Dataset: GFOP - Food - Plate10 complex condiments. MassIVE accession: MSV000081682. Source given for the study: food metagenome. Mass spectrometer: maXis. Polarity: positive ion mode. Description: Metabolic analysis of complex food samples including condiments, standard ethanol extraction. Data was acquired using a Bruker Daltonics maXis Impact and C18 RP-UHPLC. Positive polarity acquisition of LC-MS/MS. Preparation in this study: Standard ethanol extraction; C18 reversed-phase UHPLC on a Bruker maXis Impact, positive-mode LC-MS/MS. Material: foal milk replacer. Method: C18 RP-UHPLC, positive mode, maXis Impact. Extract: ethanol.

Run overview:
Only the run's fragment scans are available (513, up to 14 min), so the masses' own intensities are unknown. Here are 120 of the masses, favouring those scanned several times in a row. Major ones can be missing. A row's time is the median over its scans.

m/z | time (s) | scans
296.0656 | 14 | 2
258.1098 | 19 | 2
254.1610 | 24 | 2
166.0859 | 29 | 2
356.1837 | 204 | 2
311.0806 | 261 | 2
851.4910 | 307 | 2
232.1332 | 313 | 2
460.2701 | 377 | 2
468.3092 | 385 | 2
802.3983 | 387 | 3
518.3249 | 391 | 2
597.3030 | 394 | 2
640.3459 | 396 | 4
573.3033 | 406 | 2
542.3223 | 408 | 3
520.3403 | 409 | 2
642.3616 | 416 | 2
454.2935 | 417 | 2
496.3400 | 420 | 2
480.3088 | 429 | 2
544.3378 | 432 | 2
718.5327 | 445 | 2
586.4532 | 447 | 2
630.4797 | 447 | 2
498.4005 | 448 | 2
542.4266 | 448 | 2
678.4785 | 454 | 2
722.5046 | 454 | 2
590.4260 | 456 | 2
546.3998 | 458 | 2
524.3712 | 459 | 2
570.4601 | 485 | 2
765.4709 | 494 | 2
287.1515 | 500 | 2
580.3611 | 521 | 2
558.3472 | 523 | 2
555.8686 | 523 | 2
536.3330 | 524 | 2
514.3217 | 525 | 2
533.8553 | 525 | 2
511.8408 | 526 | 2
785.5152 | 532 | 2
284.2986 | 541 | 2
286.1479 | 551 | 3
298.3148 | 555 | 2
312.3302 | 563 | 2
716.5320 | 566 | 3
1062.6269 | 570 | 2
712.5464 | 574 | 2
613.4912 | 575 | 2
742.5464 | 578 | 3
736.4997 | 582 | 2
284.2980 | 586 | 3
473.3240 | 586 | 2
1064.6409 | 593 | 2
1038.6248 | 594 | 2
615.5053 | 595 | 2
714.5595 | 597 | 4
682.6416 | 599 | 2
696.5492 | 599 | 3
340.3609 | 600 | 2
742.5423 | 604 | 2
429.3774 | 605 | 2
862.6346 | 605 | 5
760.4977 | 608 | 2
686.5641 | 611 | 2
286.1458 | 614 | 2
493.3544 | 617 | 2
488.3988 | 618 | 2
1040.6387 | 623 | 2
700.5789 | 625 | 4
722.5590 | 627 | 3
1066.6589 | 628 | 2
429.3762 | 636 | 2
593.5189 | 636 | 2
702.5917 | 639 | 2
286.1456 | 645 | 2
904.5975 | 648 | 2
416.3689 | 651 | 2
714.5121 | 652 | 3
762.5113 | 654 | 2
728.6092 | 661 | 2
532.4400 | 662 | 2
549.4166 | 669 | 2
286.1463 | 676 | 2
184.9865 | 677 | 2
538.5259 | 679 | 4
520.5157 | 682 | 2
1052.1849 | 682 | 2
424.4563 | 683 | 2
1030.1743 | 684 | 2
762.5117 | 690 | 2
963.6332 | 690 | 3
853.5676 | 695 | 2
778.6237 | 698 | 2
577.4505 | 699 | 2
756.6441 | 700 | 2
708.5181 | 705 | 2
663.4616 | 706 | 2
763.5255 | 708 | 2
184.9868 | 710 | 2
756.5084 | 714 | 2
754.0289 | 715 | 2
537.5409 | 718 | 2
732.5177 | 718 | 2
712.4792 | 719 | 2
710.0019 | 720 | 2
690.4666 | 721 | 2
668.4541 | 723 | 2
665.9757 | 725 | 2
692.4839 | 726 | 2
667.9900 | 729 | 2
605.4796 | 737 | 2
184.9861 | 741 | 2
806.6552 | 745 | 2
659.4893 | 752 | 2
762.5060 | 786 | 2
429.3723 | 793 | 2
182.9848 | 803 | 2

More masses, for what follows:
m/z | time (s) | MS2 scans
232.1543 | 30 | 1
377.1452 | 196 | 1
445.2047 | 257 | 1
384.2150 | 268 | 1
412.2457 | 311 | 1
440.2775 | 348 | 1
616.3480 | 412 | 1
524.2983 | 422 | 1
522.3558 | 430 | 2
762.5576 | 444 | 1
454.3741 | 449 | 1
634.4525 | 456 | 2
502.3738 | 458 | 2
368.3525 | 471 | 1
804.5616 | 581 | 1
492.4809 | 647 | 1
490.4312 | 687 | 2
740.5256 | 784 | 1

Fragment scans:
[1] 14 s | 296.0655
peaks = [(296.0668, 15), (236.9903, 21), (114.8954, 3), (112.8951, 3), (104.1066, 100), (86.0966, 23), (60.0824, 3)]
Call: [M+K]+ of C8H20NO6P, probably Glycero-3-phosphocholine, C[N+](C)(C)CCOP(=O)([O-])OCC(O)CO. Estimated probability 0.87. Class: Glycerophospholipids.
Structure candidates for C8H20NO6P [M+K]+, most likely first: Glycero-3-phosphocholine, C[N+](C)(C)CCOP(=O)([O-])OCC(O)CO (87%); not listed (13%)
Peaks: 296.0668: C8H20KNO6P+ precursor; 104.1066: C5H14NO+ choline; 86.0966: C5H12N+

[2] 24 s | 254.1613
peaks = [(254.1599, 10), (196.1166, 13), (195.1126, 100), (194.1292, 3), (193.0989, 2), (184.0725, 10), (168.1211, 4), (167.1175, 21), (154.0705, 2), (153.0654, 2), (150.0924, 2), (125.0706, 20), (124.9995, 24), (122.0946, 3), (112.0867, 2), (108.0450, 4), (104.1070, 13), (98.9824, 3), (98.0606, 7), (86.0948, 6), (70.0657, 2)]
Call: Tentatively Verpacamide A, NC(N)=NCCCC1NC(=O)C2CCCN2C1=O or a related isomer (C11H19N5O2, [M+H]+). Estimated probability 0.67. Class: Carboxylic acids and derivatives.
Peaks: 254.1599: C11H20N5O2+ precursor; 195.1126: C10H15N2O2+; 167.1175: C9H15N2O+; 125.0706: C6H9N2O+; 104.1070: C5H14NO+; 98.0606: C5H8NO+

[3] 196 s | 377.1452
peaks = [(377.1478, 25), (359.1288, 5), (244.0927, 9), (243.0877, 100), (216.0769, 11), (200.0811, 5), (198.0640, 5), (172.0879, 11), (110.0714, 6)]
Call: Putatively Riboflavin (C17H20N4O6, [M+H]+): Cc1cc2nc3c(=O)[nH]c(=O)nc-3n(CC(O)C(O)C(O)CO)c2cc1C. Compound class: Pteridines and derivatives.
Peaks: 377.1478: C17H21N4O6+ precursor; 200.0811: C11H10N3O+; 172.0879: C10H10N3+

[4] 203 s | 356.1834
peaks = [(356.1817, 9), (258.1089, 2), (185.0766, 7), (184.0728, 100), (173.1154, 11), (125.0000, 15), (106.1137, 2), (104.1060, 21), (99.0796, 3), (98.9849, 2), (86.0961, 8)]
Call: Probably LPC 6:0, C14H30NO7P, as [M+H]+. Estimated probability 0.75.
Peaks: 356.1817: C14H31NO7P+ precursor; 184.0728: C5H15NO4P+; 125.0000: C2H6O4P+; 104.1060: C5H14NO+; 86.0961: C5H12N+

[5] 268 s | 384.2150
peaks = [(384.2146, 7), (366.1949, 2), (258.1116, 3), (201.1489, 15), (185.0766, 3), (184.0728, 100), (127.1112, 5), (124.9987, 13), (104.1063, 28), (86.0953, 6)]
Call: Tentatively the lipid LPC 8:0 (C16H34NO7P, [M+H]+). Estimated probability 0.61.
Peaks: 384.2146: C16H35NO7P+ precursor; 201.1489: C11H21O3+; 184.0728: C5H15NO4P+; 127.1112: C8H15O+; 124.9987: C2H6O4P+; 104.1063: C5H14NO+; 86.0953: C5H12N+

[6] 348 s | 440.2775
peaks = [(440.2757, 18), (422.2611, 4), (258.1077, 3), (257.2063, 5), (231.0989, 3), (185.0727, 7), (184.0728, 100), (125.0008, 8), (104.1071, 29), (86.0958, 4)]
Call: Fragments are those of a lysophosphatidylcholine. Mass fits LPC 12:0, C20H42NO7P, as [M+H]+.
Peaks: 440.2757: C20H43NO7P+ precursor; 184.0728: C5H15NO4P+; 125.0008: C2H6O4P+; 104.1071: C5H14NO+; 86.0958: C5H12N+

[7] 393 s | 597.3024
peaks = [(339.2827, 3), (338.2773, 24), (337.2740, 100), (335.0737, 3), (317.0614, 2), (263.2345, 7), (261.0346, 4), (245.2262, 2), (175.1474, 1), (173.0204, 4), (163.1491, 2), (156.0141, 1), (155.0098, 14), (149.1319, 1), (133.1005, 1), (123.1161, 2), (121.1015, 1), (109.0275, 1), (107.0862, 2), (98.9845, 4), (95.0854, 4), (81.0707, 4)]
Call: Tentatively the lipid LPI 18:2 (C27H49O12P, [M+H]+). Estimated probability 0.67.
Peaks: 337.2740: C21H37O3+; 173.0204: C3H10O6P+; 155.0098: C3H8O5P+

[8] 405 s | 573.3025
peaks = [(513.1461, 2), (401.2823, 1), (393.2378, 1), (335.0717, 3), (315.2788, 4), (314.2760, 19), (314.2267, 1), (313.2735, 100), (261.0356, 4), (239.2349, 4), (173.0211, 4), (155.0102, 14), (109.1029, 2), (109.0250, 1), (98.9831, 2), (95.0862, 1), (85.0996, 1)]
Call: Probably LPI 16:0, C25H49O12P, as [M+H]+. Estimated probability 0.90.
Peaks: 313.2735: C19H37O3+; 239.2349: C16H31O+; 155.0102: C3H8O5P+

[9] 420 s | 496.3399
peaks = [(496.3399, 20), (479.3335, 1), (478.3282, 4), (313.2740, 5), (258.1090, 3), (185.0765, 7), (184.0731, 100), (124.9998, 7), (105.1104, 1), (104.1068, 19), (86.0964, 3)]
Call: Fragments are those of a lysophosphatidylcholine. Mass fits LPC 16:0, C24H50NO7P, as [M+H]+. Branching and the place of the chain on the backbone are not determined.
Peaks: 496.3399: C24H51NO7P+ precursor; 478.3282: C24H49NO6P+; 313.2740: C19H37O3+; 184.0731: C5H15NO4P+; 124.9998: C2H6O4P+; 104.1068: C5H14NO+

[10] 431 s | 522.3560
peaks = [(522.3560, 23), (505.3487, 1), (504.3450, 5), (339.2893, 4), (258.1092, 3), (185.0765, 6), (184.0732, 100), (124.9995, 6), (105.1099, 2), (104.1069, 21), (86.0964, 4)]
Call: Lipid: LPC 18:1 (C26H52NO7P, [M+H]+). Double-bond position and branching are not determined.
Peaks: 522.3560: C26H53NO7P+ precursor; 504.3450: C26H51NO6P+; 339.2893: C21H39O3+; 184.0732: C5H15NO4P+; 124.9995: C2H6O4P+; 104.1069: C5H14NO+

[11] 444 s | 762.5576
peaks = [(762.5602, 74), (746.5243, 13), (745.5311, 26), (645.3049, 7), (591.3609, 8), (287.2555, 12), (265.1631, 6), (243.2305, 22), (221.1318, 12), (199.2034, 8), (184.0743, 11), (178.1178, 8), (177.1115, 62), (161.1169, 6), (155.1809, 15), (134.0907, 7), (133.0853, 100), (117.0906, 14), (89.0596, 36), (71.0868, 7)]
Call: Tentatively CCCCCCCCCCCOCCOCCOCCOCCOCCOCCOCCOCCOCCOCCOCCOCCOCCO or a related isomer (C37H76O14, [M+NH4]+). Estimated probability 0.50. Class: Organooxygen compounds.
Peaks: 762.5602: C37H80NO14+ precursor; 746.5243: C36H76NO14+; 745.5311: C37H77O14+; 591.3609: C26H55O14+; 265.1631: C12H25O6+; 243.2305: C15H31O2+; 221.1318: C17H17+; 177.1115: C8H17O4+; 161.1169: C8H17O3+; 133.0853: C6H13O3+; 117.0906: C6H13O2+; 89.0596: C4H9O2+; 71.0868: C5H11+

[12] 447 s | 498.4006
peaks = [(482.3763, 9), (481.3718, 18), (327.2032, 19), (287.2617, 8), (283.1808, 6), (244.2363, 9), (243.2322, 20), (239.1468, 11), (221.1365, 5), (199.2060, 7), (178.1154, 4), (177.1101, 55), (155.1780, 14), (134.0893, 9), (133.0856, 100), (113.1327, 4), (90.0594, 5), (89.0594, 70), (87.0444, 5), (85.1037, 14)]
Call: Tentatively CCCCCCCCCCCOCCOCCOCCOCCOCCOCCOCCO or a related isomer (C25H52O8, [M+NH4]+). Estimated probability 0.55. Class: Organooxygen compounds.
Peaks: 481.3718: C25H53O8+; 327.2032: C14H31O8+; 243.2322: C15H31O2+; 221.1365: C10H21O5+; 199.2060: C13H27O+; 133.0856: C6H13O3+; 89.0594: C4H9O2+; 87.0444: C4H7O2+

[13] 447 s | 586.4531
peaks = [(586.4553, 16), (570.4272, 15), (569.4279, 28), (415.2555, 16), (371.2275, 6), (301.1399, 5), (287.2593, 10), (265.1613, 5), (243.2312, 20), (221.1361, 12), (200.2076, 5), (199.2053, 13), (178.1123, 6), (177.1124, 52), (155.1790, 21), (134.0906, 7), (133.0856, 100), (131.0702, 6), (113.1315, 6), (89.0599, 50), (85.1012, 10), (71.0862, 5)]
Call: Tentatively CCCCCCCCCCCOCCOCCOCCOCCOCCOCCOCCOCCOCCO or a related isomer (C29H60O10, [M+NH4]+). Estimated probability 0.67. Class: Organooxygen compounds.
Peaks: 586.4553: C29H64NO10+ precursor; 569.4279: C29H61O10+; 415.2555: C18H39O10+; 371.2275: C16H35O9+; 287.2593: C17H35O3+; 243.2312: C15H31O2+; 199.2053: C13H27O+; 177.1124: C8H17O4+; 155.1790: C11H23+; 133.0856: C6H13O3+; 131.0702: C6H11O3+; 113.1315: C8H17+; 89.0599: C4H9O2+; 85.1012: C6H13+; 71.0862: C5H11+

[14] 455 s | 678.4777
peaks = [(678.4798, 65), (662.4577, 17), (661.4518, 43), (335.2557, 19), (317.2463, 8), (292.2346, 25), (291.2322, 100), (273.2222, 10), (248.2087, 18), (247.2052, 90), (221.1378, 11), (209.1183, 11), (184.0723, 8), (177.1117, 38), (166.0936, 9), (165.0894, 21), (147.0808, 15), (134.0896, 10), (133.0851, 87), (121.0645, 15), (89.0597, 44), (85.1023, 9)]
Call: Tentatively CCCCCCCCCc1ccc(OCCOCCOCCOCCOCCOCCOCCOCCOCCOCCO)cc1 or a related isomer (C35H64O11, [M+NH4]+). Estimated probability 0.51.
Structure candidates for C35H64O11 [M+NH4]+, most likely first: CCCCCCCCCc1ccc(OCCOCCOCCOCCOCCOCCOCCOCCOCCOCCO)cc1 (27%); CCCCCCC(C)(C)c1ccc(OCCOCCOCCOCCOCCOCCOCCOCCOCCOCCO)cc1 (16%); CC(C)CC(C)CC(C)c1ccc(OCCOCCOCCOCCOCCOCCOCCOCCOCCOCCO)cc1 (4%); not listed (53%)
Peaks: 678.4798: C35H68NO11+ precursor; 661.4518: C35H65O11+; 335.2557: C21H35O3+; 317.2463: C21H33O2+; 291.2322: C19H31O2+; 273.2222: C19H29O+; 247.2052: C17H27O+; 221.1378: C10H21O5+; 209.1183: C12H17O3+; 177.1117: C8H17O4+; 147.0808: C10H11O+; 133.0851: C6H13O3+; 121.0645: C8H9O+; 89.0597: C4H9O2+; 85.1023: C6H13+

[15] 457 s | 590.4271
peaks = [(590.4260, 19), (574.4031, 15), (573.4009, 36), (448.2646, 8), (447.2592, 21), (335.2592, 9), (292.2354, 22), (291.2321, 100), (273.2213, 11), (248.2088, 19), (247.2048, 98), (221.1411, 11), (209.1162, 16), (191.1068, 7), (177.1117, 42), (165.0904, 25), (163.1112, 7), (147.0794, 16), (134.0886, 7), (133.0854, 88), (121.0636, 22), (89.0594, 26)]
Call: Tentatively CCCCCCCCCc1ccc(OCCOCCOCCOCCOCCOCCOCCOCCO)cc1 or a related isomer (C31H56O9, [M+NH4]+). Estimated probability 0.52. Class: Benzene and substituted derivatives.
Structure candidates for C31H56O9 [M+NH4]+, most likely first: CCCCCCC(C)(C)c1ccc(OCCOCCOCCOCCOCCOCCOCCOCCO)cc1 (19%); CCCCCCCCCc1ccc(OCCOCCOCCOCCOCCOCCOCCOCCO)cc1 (19%); not listed (62%)
Peaks: 590.4260: C31H60NO9+ precursor; 573.4009: C31H57O9+; 447.2592: C22H39O9+; 291.2321: C19H31O2+; 273.2213: C19H29O+; 247.2048: C17H27O+; 209.1162: C12H17O3+; 191.1068: C12H15O2+; 165.0904: C10H13O2+; 163.1112: C11H15O+; 147.0794: C10H11O+; 121.0636: C8H9O+

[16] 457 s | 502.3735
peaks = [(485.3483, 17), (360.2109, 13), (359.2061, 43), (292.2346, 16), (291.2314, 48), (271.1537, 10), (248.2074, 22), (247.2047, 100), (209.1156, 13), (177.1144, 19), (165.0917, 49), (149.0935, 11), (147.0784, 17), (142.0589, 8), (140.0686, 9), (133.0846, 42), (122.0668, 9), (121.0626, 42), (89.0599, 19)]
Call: Tentatively CCCCCCCCCc1ccc(OCCOCCOCCOCCOCCOCCO)cc1 or a related isomer (C27H48O7, [M+NH4]+). Estimated probability 0.51. Class: Benzene and substituted derivatives.
Structure candidates for C27H48O7 [M+NH4]+, most likely first: CCCCCCCCCc1ccc(OCCOCCOCCOCCOCCOCCO)cc1 (37%); CCCCCCC(C)(C)c1ccc(OCCOCCOCCOCCOCCOCCO)cc1 (29%); CCC(C)CCC(CC)c1ccc(OCCOCCOCCOCCOCCOCCO)cc1 (4%); not listed (30%)
Peaks: 485.3483: C27H49O7+; 359.2061: C18H31O7+; 271.1537: C14H23O5+; 247.2047: C17H27O+; 209.1156: C12H17O3+; 165.0917: C10H13O2+

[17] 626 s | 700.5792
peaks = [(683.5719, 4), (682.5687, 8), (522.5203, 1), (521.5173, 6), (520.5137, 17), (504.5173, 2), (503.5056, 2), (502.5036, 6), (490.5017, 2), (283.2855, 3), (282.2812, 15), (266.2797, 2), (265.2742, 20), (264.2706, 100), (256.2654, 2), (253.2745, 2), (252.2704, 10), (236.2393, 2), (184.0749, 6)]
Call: HexCer 18:1;O2/16:0, C40H77NO8, [M+H]+ (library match). (hexosylceramide).
Peaks: 490.5017: C33H64NO+; 282.2812: C18H36NO+; 264.2706: C18H34N+; 256.2654: C16H34NO+; 252.2704: C17H34N+

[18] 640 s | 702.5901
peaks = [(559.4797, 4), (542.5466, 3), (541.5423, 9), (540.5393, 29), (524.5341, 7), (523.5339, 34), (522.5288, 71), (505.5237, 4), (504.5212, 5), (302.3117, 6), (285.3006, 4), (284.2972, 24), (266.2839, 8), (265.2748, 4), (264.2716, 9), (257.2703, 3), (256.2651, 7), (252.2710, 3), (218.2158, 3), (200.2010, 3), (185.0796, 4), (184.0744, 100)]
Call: C40H79NO8, [M+H]+: HexCer 34:0;O2 or an isomer (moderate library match). Only the total of carbons and double bonds is known. Class: hexosylceramide.
Peaks: 284.2972: C18H38NO+; 266.2839: C18H36N+; 256.2651: C16H34NO+

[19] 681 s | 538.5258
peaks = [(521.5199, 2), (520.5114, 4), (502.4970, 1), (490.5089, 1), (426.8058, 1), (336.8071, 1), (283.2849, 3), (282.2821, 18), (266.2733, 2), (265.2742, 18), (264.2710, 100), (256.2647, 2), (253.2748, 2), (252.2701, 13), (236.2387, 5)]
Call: Probably Cer 34:1;O2, C34H67NO3, as [M+H]+.

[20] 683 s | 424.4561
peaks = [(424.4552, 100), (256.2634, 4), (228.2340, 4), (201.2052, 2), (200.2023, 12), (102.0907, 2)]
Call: Tentatively N-hexadecyldodecanamide, CCCCCCCCCCCCCCCCNC(=O)CCCCCCCCCCC or a related isomer (C28H57NO, [M+H]+). Estimated probability 0.51.
Structure candidates for C28H57NO [M+H]+, most likely first: N-hexadecyldodecanamide, CCCCCCCCCCCCCCCCNC(=O)CCCCCCCCCCC (41%); N-dodecylhexadecanamide, CCCCCCCCCCCCCCCC(=O)NCCCCCCCCCCCC (14%); N-tetradecyltetradecanamide, CCCCCCCCCCCCCCNC(=O)CCCCCCCCCCCCC (10%); N,N-dioctyldodecanamide, CCCCCCCCCCCC(=O)N(CCCCCCCC)CCCCCCCC (4%); not listed (31%)
Peaks: 424.4552: C28H58NO+ precursor; 256.2634: C16H34NO+; 228.2340: C14H30NO+; 200.2023: C12H26NO+; 102.0907: C5H12NO+

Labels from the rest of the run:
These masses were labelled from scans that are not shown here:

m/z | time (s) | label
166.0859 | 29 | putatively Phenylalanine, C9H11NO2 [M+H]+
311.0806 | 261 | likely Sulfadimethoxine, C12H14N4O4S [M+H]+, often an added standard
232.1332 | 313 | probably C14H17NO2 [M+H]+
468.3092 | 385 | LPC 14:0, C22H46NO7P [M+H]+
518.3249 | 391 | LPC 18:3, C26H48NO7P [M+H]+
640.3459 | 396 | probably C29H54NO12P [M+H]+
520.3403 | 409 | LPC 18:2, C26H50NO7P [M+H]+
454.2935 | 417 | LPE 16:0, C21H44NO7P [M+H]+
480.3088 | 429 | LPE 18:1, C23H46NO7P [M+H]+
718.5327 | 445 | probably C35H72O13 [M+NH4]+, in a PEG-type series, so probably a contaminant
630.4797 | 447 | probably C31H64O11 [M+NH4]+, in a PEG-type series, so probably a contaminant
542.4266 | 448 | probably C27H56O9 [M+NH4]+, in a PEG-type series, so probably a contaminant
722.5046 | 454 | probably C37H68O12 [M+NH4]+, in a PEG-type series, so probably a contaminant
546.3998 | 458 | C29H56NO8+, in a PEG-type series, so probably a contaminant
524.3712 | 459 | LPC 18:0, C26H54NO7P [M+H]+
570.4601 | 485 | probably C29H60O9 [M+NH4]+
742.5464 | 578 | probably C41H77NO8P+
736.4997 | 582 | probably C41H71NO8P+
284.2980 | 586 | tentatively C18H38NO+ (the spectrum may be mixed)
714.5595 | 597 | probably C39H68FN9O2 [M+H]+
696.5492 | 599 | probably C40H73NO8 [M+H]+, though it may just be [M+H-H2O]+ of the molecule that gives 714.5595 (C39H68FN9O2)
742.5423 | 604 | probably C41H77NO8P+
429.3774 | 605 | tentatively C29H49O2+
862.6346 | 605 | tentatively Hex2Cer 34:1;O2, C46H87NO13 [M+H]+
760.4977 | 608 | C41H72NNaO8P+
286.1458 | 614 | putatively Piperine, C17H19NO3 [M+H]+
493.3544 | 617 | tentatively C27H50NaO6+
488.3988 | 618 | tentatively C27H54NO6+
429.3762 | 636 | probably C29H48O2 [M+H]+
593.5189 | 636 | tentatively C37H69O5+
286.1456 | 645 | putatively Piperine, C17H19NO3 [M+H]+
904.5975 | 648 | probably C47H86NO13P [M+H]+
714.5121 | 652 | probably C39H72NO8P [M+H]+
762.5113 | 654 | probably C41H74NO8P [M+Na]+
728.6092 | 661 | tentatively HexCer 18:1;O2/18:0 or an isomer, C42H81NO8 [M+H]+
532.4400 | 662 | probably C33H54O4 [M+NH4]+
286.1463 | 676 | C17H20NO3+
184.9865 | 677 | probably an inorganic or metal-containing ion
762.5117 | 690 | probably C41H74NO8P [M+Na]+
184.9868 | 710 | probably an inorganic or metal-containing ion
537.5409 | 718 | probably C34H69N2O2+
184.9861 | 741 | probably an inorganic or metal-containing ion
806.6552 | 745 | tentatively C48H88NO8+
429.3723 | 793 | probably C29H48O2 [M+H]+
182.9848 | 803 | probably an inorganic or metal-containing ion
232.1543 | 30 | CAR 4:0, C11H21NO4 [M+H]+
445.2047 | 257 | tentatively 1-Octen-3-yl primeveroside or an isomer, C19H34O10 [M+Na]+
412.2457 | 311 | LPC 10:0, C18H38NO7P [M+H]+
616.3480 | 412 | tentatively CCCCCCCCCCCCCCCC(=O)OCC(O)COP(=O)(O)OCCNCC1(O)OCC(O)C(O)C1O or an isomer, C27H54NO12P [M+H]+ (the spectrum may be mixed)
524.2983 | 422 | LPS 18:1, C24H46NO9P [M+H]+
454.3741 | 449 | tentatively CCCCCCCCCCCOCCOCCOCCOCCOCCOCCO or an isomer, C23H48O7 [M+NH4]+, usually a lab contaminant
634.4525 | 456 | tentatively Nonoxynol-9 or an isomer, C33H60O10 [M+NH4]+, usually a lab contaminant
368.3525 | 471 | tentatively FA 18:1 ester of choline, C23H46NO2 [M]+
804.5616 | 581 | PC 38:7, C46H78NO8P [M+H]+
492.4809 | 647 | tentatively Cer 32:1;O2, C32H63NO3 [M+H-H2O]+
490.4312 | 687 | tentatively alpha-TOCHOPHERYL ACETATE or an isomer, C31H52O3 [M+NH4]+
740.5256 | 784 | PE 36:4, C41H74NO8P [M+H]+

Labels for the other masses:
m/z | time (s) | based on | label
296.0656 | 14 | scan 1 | likely Glycero-3-phosphocholine, C8H20NO6P [M+K]+
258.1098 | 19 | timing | probably [M+H]+ of the molecule that gives 296.0656 (likely Glycero-3-phosphocholine)
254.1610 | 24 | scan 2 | tentatively Verpacamide A or an isomer, C11H19N5O2 [M+H]+
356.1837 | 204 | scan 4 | likely LPC 6:0, C14H30NO7P [M+H]+
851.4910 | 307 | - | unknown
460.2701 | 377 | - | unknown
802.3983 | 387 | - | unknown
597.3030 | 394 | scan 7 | tentatively LPI 18:2, C27H49O12P [M+H]+
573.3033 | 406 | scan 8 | likely LPI 16:0, C25H49O12P [M+H]+
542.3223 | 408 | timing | probably [M+Na]+ of the molecule that gives 520.3403 (LPC 18:2)
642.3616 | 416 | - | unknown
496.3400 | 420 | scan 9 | LPC 16:0, C24H50NO7P [M+H]+
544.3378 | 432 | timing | probably [M+Na]+ of the molecule that gives 522.3558 (LPC 18:1)
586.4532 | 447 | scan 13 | tentatively CCCCCCCCCCCOCCOCCOCCOCCOCCOCCOCCOCCOCCO or an isomer, C29H60O10 [M+NH4]+, usually a lab contaminant
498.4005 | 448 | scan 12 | tentatively CCCCCCCCCCCOCCOCCOCCOCCOCCOCCOCCO or an isomer, C25H52O8 [M+NH4]+, usually a lab contaminant
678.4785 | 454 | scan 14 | tentatively CCCCCCCCCc1ccc(OCCOCCOCCOCCOCCOCCOCCOCCOCCOCCO)cc1 or an isomer, C35H64O11 [M+NH4]+, usually a lab contaminant
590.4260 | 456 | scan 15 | tentatively CCCCCCCCCc1ccc(OCCOCCOCCOCCOCCOCCOCCOCCO)cc1 or an isomer, C31H56O9 [M+NH4]+, usually a lab contaminant
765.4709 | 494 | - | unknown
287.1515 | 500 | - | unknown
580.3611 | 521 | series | likely a PEG-type polymer or detergent, in a series 44.026 Da apart in neutral mass
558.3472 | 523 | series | likely a PEG-type polymer or detergent, in a series 44.026 Da apart in neutral mass
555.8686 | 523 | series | likely a PEG-type polymer or detergent, in a series 44.026 Da apart in neutral mass
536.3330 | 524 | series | likely a PEG-type polymer or detergent, in a series 44.026 Da apart in neutral mass
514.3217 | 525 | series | likely a PEG-type polymer or detergent, in a series 44.026 Da apart in neutral mass
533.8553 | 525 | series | likely a PEG-type polymer or detergent, in a series 44.026 Da apart in neutral mass
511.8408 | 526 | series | likely a PEG-type polymer or detergent, in a series 44.026 Da apart in neutral mass
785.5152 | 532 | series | likely a PEG-type polymer or detergent, in a series 44.026 Da apart in neutral mass
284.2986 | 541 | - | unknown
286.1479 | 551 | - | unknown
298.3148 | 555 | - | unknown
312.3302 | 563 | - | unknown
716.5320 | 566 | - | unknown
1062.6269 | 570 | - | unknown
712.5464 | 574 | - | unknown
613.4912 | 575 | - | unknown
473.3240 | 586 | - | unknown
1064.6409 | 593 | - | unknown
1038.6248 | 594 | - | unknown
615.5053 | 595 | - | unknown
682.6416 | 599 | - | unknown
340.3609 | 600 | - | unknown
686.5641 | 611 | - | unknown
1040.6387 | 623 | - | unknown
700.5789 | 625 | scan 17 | putatively HexCer 18:1;O2/16:0, C40H77NO8 [M+H]+
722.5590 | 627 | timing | probably [M+Na]+ of the molecule that gives 700.5789 (putatively HexCer 18:1;O2/16:0)
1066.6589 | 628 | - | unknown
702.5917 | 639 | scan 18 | tentatively HexCer 34:0;O2 or an isomer, C40H79NO8 [M+H]+
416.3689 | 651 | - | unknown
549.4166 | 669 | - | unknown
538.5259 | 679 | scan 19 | likely Cer 34:1;O2, C34H67NO3 [M+H]+
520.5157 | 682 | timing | probably [M+H-H2O]+ of the molecule that gives 538.5259 (likely Cer 34:1;O2)
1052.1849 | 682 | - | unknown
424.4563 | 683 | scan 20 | tentatively N-hexadecyldodecanamide or an isomer, C28H57NO [M+H]+
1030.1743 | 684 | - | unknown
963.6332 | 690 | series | likely a PEG-type polymer or detergent, in a series 44.026 Da apart in neutral mass
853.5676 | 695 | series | likely a PEG-type polymer or detergent, in a series 44.026 Da apart in neutral mass
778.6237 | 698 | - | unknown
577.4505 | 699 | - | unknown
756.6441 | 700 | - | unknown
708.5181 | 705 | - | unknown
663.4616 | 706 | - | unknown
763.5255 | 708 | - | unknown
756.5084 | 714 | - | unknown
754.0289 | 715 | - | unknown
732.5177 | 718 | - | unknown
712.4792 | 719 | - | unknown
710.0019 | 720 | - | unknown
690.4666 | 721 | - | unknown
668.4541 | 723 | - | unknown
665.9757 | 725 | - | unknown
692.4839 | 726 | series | likely a PEG-type polymer or detergent, in a series 44.026 Da apart in neutral mass
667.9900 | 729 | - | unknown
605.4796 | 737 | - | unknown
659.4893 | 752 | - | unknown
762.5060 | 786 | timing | probably [M+Na]+ of the molecule that gives 740.5256 (PE 36:4)
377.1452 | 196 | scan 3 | putatively Riboflavin, C17H20N4O6 [M+H]+
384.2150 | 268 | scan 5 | tentatively LPC 8:0, C16H34NO7P [M+H]+
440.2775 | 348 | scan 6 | LPC 12:0, C20H42NO7P [M+H]+
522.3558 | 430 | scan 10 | LPC 18:1, C26H52NO7P [M+H]+
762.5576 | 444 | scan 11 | tentatively CCCCCCCCCCCOCCOCCOCCOCCOCCOCCOCCOCCOCCOCCOCCOCCOCCO or an isomer, C37H76O14 [M+NH4]+, usually a lab contaminant
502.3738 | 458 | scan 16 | tentatively CCCCCCCCCc1ccc(OCCOCCOCCOCCOCCOCCO)cc1 or an isomer, C27H48O7 [M+NH4]+, usually a lab contaminant

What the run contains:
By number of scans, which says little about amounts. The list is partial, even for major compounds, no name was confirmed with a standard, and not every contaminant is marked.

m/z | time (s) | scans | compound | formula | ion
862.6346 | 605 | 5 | tentatively Hex2Cer 34:1;O2 | C46H87NO13 | [M+H]+
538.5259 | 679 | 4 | likely Cer 34:1;O2 | C34H67NO3 | [M+H]+
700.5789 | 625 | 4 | putatively HexCer 18:1;O2/16:0 | C40H77NO8 | [M+H]+
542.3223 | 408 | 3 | LPC 18:2 | C26H50NO7P | probably [M+Na]+
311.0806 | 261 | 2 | likely Sulfadimethoxine, often an added standard | C12H14N4O4S | [M+H]+
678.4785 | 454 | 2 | tentatively CCCCCCCCCc1ccc(OCCOCCOCCOCCOCCOCCOCCOCCOCCOCCO)cc1 or an isomer, usually a lab contaminant | C35H64O11 | [M+NH4]+
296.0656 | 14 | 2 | likely Glycero-3-phosphocholine | C8H20NO6P | [M+K]+
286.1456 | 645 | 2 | putatively Piperine | C17H19NO3 | [M+H]+
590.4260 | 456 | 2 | tentatively CCCCCCCCCc1ccc(OCCOCCOCCOCCOCCOCCOCCOCCO)cc1 or an isomer, usually a lab contaminant | C31H56O9 | [M+NH4]+
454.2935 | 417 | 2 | LPE 16:0 | C21H44NO7P | [M+H]+
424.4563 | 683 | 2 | tentatively N-hexadecyldodecanamide or an isomer | C28H57NO | [M+H]+
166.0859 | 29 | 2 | putatively Phenylalanine | C9H11NO2 | [M+H]+
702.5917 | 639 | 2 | tentatively HexCer 34:0;O2 or an isomer | C40H79NO8 | [M+H]+
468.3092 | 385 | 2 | LPC 14:0 | C22H46NO7P | [M+H]+
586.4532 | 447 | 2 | tentatively CCCCCCCCCCCOCCOCCOCCOCCOCCOCCOCCOCCOCCO or an isomer, usually a lab contaminant | C29H60O10 | [M+NH4]+
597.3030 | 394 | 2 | tentatively LPI 18:2 | C27H49O12P | [M+H]+
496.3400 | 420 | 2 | LPC 16:0 | C24H50NO7P | [M+H]+
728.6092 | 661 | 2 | tentatively HexCer 18:1;O2/18:0 or an isomer | C42H81NO8 | [M+H]+
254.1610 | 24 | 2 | tentatively Verpacamide A or an isomer | C11H19N5O2 | [M+H]+
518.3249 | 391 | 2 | LPC 18:3 | C26H48NO7P | [M+H]+
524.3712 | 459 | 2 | LPC 18:0 | C26H54NO7P | [M+H]+
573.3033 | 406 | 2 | likely LPI 16:0 | C25H49O12P | [M+H]+
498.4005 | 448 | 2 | tentatively CCCCCCCCCCCOCCOCCOCCOCCOCCOCCOCCO or an isomer, usually a lab contaminant | C25H52O8 | [M+NH4]+
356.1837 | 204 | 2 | likely LPC 6:0 | C14H30NO7P | [M+H]+
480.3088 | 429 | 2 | LPE 18:1 | C23H46NO7P | [M+H]+
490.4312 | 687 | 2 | tentatively alpha-TOCHOPHERYL ACETATE or an isomer | C31H52O3 | [M+NH4]+
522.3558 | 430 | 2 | LPC 18:1 | C26H52NO7P | [M+H]+
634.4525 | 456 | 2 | tentatively Nonoxynol-9 or an isomer, usually a lab contaminant | C33H60O10 | [M+NH4]+
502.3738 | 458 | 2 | tentatively CCCCCCCCCc1ccc(OCCOCCOCCOCCOCCOCCO)cc1 or an isomer, usually a lab contaminant | C27H48O7 | [M+NH4]+
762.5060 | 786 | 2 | PE 36:4 | C41H74NO8P | probably [M+Na]+
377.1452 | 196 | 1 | putatively Riboflavin | C17H20N4O6 | [M+H]+
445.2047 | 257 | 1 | tentatively 1-Octen-3-yl primeveroside or an isomer | C19H34O10 | [M+Na]+
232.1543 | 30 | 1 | CAR 4:0 | C11H21NO4 | [M+H]+
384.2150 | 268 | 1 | tentatively LPC 8:0 | C16H34NO7P | [M+H]+
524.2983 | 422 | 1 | LPS 18:1 | C24H46NO9P | [M+H]+
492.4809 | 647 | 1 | tentatively Cer 32:1;O2 | C32H63NO3 | [M+H-H2O]+
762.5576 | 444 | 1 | tentatively CCCCCCCCCCCOCCOCCOCCOCCOCCOCCOCCOCCOCCOCCOCCOCCOCCO or an isomer, usually a lab contaminant | C37H76O14 | [M+NH4]+
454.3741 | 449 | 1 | tentatively CCCCCCCCCCCOCCOCCOCCOCCOCCOCCO or an isomer, usually a lab contaminant | C23H48O7 | [M+NH4]+
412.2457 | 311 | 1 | LPC 10:0 | C18H38NO7P | [M+H]+
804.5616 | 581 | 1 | PC 38:7 | C46H78NO8P | [M+H]+
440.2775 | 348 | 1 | LPC 12:0 | C20H42NO7P | [M+H]+
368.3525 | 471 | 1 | tentatively FA 18:1 ester of choline | C23H46NO2 | [M]+
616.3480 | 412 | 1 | tentatively CCCCCCCCCCCCCCCC(=O)OCC(O)COP(=O)(O)OCCNCC1(O)OCC(O)C(O)C1O or an isomer (the spectrum may be mixed) | C27H54NO12P | [M+H]+